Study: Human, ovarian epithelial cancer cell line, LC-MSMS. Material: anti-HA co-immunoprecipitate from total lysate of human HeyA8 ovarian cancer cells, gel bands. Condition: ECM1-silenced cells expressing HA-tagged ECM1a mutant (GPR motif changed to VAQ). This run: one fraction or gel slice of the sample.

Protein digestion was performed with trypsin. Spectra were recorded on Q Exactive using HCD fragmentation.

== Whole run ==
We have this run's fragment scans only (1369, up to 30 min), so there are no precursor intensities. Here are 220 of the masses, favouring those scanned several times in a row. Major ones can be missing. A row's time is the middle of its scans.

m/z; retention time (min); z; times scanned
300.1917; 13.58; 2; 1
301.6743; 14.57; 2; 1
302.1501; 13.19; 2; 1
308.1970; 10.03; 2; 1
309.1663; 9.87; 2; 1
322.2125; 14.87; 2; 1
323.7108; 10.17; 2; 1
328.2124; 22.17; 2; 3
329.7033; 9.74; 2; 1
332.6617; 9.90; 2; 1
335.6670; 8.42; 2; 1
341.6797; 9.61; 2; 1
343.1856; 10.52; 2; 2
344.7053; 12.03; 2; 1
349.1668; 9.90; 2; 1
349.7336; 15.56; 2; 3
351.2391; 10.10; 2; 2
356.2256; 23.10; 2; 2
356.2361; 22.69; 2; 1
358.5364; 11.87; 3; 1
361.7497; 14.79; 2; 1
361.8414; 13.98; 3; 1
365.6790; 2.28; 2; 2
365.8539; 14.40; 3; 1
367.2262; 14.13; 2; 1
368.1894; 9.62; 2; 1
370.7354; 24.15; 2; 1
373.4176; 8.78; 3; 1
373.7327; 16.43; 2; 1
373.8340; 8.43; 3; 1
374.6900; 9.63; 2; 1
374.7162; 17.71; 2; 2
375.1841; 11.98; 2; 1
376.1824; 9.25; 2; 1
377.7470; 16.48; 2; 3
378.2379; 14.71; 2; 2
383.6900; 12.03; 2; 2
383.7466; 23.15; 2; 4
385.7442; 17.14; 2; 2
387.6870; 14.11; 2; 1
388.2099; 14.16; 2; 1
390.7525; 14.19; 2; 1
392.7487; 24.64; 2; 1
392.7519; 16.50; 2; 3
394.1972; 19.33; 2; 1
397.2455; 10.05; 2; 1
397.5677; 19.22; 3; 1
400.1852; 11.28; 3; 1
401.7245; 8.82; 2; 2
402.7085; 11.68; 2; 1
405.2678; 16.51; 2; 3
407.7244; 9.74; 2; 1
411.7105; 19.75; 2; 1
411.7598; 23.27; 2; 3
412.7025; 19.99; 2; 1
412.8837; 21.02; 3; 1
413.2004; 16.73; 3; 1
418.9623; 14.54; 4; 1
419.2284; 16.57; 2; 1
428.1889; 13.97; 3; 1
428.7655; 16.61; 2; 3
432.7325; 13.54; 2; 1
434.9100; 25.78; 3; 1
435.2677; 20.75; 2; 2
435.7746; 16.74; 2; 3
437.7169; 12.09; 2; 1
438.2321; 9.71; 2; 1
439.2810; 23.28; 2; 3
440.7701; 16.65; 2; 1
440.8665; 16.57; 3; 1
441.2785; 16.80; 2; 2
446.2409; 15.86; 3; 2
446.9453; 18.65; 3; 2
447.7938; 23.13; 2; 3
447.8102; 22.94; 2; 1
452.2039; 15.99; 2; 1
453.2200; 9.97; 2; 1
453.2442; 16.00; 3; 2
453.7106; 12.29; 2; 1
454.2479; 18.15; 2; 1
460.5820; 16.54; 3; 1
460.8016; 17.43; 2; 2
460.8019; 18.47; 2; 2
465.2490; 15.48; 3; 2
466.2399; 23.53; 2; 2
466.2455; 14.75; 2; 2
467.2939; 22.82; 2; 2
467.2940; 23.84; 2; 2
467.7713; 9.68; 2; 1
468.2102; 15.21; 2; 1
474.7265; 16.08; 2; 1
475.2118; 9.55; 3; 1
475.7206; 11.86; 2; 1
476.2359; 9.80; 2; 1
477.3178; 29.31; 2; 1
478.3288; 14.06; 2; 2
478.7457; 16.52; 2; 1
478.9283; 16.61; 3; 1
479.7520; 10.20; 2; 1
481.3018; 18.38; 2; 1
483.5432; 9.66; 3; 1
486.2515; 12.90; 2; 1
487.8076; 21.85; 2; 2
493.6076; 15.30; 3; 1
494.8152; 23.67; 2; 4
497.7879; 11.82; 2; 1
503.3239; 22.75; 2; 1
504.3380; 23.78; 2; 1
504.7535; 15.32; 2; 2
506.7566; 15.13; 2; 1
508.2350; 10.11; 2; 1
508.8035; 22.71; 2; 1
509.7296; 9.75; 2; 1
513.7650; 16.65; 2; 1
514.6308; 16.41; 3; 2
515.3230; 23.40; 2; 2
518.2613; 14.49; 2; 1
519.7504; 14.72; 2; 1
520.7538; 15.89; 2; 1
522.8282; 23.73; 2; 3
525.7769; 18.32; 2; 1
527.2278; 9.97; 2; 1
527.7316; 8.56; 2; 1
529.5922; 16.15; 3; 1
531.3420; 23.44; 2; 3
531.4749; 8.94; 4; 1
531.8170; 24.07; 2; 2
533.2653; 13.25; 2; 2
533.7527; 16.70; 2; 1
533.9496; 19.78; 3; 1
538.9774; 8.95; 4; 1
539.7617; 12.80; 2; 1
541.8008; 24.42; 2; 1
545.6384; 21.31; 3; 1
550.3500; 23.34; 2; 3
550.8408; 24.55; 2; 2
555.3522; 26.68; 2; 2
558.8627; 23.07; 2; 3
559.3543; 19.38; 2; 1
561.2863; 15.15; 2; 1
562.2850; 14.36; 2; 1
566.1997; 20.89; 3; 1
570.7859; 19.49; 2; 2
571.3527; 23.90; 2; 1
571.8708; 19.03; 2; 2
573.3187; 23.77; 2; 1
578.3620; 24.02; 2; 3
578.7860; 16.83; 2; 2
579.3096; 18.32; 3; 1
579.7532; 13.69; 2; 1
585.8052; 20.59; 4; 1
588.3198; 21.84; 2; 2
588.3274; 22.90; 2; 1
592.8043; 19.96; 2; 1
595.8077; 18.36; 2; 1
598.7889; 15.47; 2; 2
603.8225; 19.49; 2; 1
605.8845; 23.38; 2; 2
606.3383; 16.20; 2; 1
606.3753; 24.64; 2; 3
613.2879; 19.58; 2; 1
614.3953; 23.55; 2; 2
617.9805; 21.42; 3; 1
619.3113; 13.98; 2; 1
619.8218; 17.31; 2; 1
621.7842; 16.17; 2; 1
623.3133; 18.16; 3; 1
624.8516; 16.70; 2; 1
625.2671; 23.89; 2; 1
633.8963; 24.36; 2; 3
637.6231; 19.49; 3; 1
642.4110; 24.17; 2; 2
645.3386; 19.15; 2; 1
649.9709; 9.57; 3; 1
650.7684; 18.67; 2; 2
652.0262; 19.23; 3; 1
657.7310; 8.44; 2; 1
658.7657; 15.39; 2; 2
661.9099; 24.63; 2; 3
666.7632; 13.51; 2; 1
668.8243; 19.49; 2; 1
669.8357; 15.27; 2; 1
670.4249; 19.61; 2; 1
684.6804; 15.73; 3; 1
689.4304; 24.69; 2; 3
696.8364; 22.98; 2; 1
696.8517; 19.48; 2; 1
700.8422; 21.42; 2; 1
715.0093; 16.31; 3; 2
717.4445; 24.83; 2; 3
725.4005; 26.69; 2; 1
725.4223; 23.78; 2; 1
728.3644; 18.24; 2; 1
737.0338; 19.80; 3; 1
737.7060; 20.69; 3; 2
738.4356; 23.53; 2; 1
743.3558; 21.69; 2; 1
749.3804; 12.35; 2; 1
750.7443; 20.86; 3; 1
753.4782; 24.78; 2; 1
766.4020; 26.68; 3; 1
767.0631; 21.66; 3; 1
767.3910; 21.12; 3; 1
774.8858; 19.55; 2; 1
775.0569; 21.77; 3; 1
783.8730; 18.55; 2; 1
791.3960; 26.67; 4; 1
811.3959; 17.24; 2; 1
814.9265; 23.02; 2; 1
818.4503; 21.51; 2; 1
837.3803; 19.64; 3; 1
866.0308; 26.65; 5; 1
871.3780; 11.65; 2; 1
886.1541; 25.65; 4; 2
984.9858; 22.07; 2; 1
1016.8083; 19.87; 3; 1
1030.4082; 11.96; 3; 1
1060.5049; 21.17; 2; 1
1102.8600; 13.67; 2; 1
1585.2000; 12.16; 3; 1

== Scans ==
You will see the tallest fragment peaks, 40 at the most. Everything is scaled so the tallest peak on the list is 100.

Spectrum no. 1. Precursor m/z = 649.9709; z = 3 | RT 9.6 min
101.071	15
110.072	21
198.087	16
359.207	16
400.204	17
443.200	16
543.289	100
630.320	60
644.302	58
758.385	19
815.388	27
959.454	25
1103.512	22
Assignments:
101.071 a1
110.072 imm(H)
198.087 b2-H2O
359.207 y3
443.200 b9-NH3++
543.289 y5
630.320 y6
644.302 precursor-NH3+++
758.385 y7
815.388 y8
959.454 y10
1103.512 y12
Proposed sequence: QSLGHGQHGSGSGQSPSPSR
How sure: 90%

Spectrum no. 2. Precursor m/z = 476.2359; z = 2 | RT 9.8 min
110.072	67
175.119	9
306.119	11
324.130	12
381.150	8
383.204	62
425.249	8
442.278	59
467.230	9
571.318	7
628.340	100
Assignments:
110.072 imm(H)
175.119 y1
306.119 b3-H2O
324.130 b3
381.150 b4
383.204 y7++
425.249 y4-NH3
442.278 y4
467.230 precursor-H2O++
571.318 y5
628.340 y6
Proposed sequence: ADHGEPIGR
How sure: 99%

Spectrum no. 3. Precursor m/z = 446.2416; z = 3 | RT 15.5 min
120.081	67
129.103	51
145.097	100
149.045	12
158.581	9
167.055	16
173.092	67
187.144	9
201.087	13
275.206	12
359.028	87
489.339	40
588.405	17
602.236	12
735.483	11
Assignments:
120.081 imm(F)
129.103 y1-H2O
145.097 a2
173.092 b2
201.087 internal-AE
275.206 y2
489.339 y4
588.405 y5
602.236 b6
735.483 y6
Proposed sequence: TAAENDFVTLKK
How sure: 90%

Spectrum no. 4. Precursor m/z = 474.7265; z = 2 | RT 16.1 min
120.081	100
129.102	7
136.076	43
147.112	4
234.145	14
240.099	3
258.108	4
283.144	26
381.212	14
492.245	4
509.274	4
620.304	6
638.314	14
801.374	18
Assignments:
120.081 imm(F)
129.102 y1-H2O
136.076 imm(Y)
147.112 y1
234.145 y2
240.099 internal-EQ-H2O
258.108 internal-EQ
283.144 a2
381.212 y3
492.245 y4-NH3
509.274 y4
620.304 y5-H2O
638.314 y5
801.374 y6
Proposed sequence: FYEQFSK
How sure: 99%

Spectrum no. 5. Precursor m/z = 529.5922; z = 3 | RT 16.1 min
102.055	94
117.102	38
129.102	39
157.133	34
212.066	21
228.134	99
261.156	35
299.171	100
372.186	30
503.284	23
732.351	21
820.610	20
Assignments:
102.055 imm(E)
129.102 y1-H2O
228.134 b2
261.156 y2
299.171 b3
372.186 y3-H2O
503.284 y4
732.351 y6
Proposed sequence: VQALEEANNDLENK
How sure: 90%

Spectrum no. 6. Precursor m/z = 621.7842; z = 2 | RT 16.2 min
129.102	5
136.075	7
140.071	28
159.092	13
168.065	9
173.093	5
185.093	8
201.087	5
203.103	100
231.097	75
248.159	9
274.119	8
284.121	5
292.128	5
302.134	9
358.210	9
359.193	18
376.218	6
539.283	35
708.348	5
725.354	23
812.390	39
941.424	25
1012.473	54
Assignments:
129.102 y1-H2O
136.075 imm(Y)
159.092 imm(W)
173.093 internal-EA-CO
201.087 internal-EA
203.103 a2
231.097 b2
248.159 y2
274.119 internal-SW
284.121 b3-H2O
292.128 internal-YQ
302.134 b3
358.210 y3-H2O
359.193 y3-NH3
376.218 y3
539.283 y4
725.354 y5
812.390 y6
941.424 y7
1012.473 y8
Proposed sequence: TEAESWYQTK
How sure: 99%

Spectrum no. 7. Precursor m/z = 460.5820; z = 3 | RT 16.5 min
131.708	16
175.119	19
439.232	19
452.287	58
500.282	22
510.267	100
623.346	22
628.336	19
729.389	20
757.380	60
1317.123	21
Assignments:
175.119 y1
439.232 y3
500.282 b4
510.267 y4
623.346 y5
628.336 b5
729.389 a6
757.380 b6
Proposed sequence: TRLEQEIATYR
How sure: 99%

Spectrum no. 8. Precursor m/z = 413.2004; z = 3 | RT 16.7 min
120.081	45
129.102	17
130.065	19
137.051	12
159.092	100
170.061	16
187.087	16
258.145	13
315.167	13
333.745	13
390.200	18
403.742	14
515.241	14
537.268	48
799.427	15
Assignments:
120.081 imm(F)
129.102 y1-H2O
159.092 imm(W)
187.087 y3-NH3++
258.145 y2-H2O
315.167 b3
390.200 y3
515.241 b5
537.268 y4
Proposed sequence: KDAEAWFNEK
How sure: 90%

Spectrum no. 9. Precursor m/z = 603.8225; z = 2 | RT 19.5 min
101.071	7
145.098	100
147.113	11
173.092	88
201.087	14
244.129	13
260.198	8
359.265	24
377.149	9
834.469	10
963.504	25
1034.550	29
Assignments:
145.098 a2
147.113 y1
173.092 b2
201.087 internal-AE
244.129 b3
260.198 y2
359.265 y3
834.469 y7
963.504 y8
1034.550 y9
Proposed sequence: TAAENDFVVLK
How sure: 99%

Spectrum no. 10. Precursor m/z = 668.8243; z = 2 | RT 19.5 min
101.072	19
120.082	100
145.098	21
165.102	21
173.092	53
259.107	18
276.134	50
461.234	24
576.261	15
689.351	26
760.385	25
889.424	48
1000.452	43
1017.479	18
Assignments:
101.072 imm(Q)
120.082 imm(F)
145.098 a2
173.092 b2
276.134 internal-FQ
461.234 y5
576.261 y6
689.351 y7
760.385 y8
889.424 y9
1000.452 y10-NH3
1017.479 y10
Proposed sequence: TAFQEALDAAGDK
How sure: 99%

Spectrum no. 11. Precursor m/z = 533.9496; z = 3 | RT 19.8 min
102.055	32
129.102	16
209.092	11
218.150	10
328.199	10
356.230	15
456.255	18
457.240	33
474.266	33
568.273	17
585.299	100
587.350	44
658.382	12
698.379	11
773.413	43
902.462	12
Assignments:
102.055 imm(E)
129.102 y1-H2O
218.150 y2
328.199 y3-H2O
356.230 b3
456.255 y4-H2O
457.240 y4-NH3
474.266 y4
568.273 b5-NH3
585.299 b5
587.350 y5
658.382 y6
698.379 b6
773.413 y7
902.462 y8
Proposed sequence: NKLNDLEDALQQAK
How sure: 99%

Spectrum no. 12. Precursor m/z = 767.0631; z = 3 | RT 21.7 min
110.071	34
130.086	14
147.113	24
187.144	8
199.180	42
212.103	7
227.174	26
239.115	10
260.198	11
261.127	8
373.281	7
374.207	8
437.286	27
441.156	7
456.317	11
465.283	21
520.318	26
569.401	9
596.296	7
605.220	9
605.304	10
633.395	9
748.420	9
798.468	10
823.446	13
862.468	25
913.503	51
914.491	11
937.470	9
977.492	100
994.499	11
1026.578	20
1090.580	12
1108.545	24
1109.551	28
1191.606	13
Assignments:
110.071 imm(H)
130.086 y1-NH3
147.113 y1
187.144 y3++
199.180 a2
212.103 internal-PN
227.174 b2
239.115 internal-TH
260.198 y2
261.127 internal-IM[+15.9949]
373.281 y3
374.207 internal-IM[+15.9949]L
437.286 a4
456.317 y4-CH4SO
465.283 b4
520.318 y4
569.401 y5-CH4SO
596.296 b11-H2O++
605.304 b11++
633.395 y5
748.420 y6
798.468 y7-CH4SO
823.446 b7
862.468 y7
937.470 b8
977.492 y8
994.499 b9
1026.578 y9-CH4SO
1090.580 y9
1108.545 b10
1109.551 b10 isotope
1191.606 y10
Proposed sequence: IITHPNFNGNTLDNDIM[+15.9949]LIK
How sure: 99%

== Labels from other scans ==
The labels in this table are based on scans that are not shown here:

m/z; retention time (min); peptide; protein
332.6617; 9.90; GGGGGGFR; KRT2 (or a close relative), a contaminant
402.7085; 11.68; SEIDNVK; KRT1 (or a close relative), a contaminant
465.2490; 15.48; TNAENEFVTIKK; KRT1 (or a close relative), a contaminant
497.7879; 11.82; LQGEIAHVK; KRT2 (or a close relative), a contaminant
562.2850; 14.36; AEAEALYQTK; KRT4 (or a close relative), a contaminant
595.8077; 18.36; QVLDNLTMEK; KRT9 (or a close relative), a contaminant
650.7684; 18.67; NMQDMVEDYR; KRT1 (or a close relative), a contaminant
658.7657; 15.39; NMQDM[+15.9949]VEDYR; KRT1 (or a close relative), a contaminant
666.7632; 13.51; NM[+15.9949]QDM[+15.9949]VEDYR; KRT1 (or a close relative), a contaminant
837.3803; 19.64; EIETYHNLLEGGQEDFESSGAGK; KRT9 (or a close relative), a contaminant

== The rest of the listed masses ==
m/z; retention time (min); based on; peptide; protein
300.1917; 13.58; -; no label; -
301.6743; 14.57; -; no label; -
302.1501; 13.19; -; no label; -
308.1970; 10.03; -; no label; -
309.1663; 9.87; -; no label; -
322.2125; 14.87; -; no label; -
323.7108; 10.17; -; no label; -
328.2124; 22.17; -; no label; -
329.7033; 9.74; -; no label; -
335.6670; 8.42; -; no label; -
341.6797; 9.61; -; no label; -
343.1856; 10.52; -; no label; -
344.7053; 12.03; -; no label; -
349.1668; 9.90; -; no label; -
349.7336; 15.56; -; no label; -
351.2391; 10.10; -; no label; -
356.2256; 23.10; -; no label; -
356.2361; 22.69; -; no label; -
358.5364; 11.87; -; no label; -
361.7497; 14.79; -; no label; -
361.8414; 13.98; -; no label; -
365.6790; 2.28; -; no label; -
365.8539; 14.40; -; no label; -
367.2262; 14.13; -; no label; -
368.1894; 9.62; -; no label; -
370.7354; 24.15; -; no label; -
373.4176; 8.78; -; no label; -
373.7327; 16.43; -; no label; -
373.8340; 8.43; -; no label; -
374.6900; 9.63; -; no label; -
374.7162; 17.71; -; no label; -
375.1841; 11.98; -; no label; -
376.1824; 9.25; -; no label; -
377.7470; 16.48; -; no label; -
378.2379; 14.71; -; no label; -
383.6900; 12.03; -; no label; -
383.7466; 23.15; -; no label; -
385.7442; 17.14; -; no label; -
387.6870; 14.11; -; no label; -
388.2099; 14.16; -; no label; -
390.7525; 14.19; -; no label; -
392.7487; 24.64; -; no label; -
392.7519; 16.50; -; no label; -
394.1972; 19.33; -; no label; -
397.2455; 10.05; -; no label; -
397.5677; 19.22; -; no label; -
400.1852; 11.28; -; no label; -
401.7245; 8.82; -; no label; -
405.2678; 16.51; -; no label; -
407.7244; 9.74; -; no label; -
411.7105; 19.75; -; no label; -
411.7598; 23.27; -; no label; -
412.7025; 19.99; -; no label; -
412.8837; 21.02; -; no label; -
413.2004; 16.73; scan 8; KDAEAWFNEK; KRT10 (or a close relative), a contaminant
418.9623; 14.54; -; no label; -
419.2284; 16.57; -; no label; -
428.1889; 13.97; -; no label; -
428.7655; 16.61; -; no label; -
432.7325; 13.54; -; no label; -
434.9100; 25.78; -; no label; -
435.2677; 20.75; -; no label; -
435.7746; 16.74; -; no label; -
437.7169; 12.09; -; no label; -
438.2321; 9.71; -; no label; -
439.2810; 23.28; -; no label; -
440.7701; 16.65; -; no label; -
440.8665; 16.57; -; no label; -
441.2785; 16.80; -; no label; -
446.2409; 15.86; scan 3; TAAENDFVTLKK; KRT2 (or a close relative), a contaminant
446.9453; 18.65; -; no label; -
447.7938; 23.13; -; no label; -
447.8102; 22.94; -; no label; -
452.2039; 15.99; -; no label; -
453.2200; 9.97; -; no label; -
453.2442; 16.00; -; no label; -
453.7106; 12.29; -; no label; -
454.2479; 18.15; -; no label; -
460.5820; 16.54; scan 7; TRLEQEIATYR; KRT14 (or a close relative), a contaminant
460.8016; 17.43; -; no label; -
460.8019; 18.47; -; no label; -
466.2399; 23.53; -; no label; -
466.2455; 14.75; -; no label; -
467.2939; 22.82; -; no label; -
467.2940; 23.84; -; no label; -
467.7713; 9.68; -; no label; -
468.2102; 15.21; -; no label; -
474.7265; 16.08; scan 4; FYEQFSK; HSP90AA1
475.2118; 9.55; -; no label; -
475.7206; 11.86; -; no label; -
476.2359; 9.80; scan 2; ADHGEPIGR; HSP90AB1 (or a close relative)
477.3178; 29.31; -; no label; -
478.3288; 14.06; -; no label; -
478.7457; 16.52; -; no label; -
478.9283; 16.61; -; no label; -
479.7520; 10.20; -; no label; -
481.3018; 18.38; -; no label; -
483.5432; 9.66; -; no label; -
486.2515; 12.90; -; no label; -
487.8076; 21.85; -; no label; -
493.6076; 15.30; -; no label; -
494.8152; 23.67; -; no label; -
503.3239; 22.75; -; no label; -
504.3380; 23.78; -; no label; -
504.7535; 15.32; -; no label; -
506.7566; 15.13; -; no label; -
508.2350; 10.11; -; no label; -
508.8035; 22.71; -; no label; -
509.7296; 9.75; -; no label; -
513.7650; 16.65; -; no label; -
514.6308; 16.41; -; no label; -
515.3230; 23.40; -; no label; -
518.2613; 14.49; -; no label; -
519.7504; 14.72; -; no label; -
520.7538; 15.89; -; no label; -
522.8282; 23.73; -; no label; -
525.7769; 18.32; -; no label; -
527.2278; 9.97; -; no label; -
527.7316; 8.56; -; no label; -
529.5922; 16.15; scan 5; VQALEEANNDLENK; KRT9 (or a close relative), a contaminant
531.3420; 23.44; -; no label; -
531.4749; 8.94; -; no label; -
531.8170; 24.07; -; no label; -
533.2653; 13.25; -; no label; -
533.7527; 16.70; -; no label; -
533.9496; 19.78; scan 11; NKLNDLEDALQQAK; KRT1 (or a close relative), a contaminant
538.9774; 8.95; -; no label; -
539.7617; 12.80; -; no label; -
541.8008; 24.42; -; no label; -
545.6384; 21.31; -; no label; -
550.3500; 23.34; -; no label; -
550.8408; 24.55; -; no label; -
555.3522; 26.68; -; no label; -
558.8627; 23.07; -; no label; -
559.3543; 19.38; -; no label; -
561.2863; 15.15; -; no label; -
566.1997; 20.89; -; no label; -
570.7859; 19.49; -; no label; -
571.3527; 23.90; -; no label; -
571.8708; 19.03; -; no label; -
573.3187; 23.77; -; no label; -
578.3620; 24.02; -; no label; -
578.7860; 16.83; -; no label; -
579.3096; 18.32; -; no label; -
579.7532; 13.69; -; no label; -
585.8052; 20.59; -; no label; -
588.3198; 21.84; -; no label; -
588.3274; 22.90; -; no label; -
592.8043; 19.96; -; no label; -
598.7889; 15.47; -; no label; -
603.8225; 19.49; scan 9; TAAENDFVVLK; KRT4 (or a close relative), a contaminant
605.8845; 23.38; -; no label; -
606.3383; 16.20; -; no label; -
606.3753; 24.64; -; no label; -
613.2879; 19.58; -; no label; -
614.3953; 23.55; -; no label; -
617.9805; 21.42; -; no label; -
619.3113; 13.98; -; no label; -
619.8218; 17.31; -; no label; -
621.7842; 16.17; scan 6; TEAESWYQTK; KRT5 (or a close relative), a contaminant
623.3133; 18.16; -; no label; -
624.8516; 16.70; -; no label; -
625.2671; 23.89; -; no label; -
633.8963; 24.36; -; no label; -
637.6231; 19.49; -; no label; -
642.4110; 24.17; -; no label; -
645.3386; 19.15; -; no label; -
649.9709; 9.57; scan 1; QSLGHGQHGSGSGQSPSPSR; HRNR, a contaminant
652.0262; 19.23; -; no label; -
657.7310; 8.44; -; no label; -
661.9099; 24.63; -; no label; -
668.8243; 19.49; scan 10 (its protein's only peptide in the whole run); TAFQEALDAAGDK; TXN (rests on one peptide)
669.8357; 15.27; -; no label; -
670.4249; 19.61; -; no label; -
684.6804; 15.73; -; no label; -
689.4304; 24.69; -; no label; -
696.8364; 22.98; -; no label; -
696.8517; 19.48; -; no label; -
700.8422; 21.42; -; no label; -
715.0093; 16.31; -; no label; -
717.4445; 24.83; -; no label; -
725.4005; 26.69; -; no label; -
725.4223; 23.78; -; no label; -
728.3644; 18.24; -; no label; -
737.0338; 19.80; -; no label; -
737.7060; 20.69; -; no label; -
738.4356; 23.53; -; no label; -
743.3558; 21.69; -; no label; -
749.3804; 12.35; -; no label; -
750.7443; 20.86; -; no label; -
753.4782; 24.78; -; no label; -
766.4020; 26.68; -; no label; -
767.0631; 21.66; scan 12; IITHPNFNGNTLDNDIM[+15.9949]LIK; Trypsin (P00761) of Sus scrofa, a contaminant
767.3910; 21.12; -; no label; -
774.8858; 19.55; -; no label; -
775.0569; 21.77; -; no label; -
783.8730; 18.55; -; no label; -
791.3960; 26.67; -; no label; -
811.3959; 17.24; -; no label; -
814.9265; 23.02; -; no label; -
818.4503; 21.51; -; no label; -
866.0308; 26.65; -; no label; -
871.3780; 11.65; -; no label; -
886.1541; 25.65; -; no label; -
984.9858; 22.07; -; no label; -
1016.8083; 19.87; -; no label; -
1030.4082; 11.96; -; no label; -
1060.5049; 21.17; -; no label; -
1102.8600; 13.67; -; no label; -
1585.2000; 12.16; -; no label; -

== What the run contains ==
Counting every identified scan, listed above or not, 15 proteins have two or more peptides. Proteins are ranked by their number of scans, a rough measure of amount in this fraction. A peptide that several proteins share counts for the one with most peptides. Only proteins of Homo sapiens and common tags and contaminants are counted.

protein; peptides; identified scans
Keratin, type II cytoskeletal 1 (KRT1, P04264), a common contaminant; 31; 38
Keratin, type I cytoskeletal 9 (KRT9, P35527), a common contaminant; 18; 23
Heat shock protein HSP 90-alpha (HSP90AA1, P07900); 10; 12
Keratin, type I cytoskeletal 10 (KRT10, P13645), a common contaminant; 11; 11
Keratin, type II cytoskeletal 2 epidermal (KRT2, P35908), a common contaminant; 11; 11
Keratin, type II cytoskeletal 4 (KRT4, P19013), a common contaminant; 10; 10
Trypsin (P00761, Sus scrofa), a common contaminant; 4; 9
Keratin, type I cytoskeletal 14 (KRT14, P02533), a common contaminant; 8; 8
Keratin, type II cytoskeletal 5 (KRT5, P13647), a common contaminant; 6; 6
Hornerin (HRNR, Q86YZ3), a common contaminant; 6; 6
Heat shock protein HSP 90-beta (HSP90AB1, P08238); 3; 3
Albumin (ALB, P02768); 3; 3
Albumin (ALB, P02769, Bos taurus), a common contaminant; 3; 3
Gelsolin (GSN, P06396); 2; 2
Keratin, type I cytoskeletal 15 (KRT15, P19012) (or a close relative), a common contaminant; 2; 2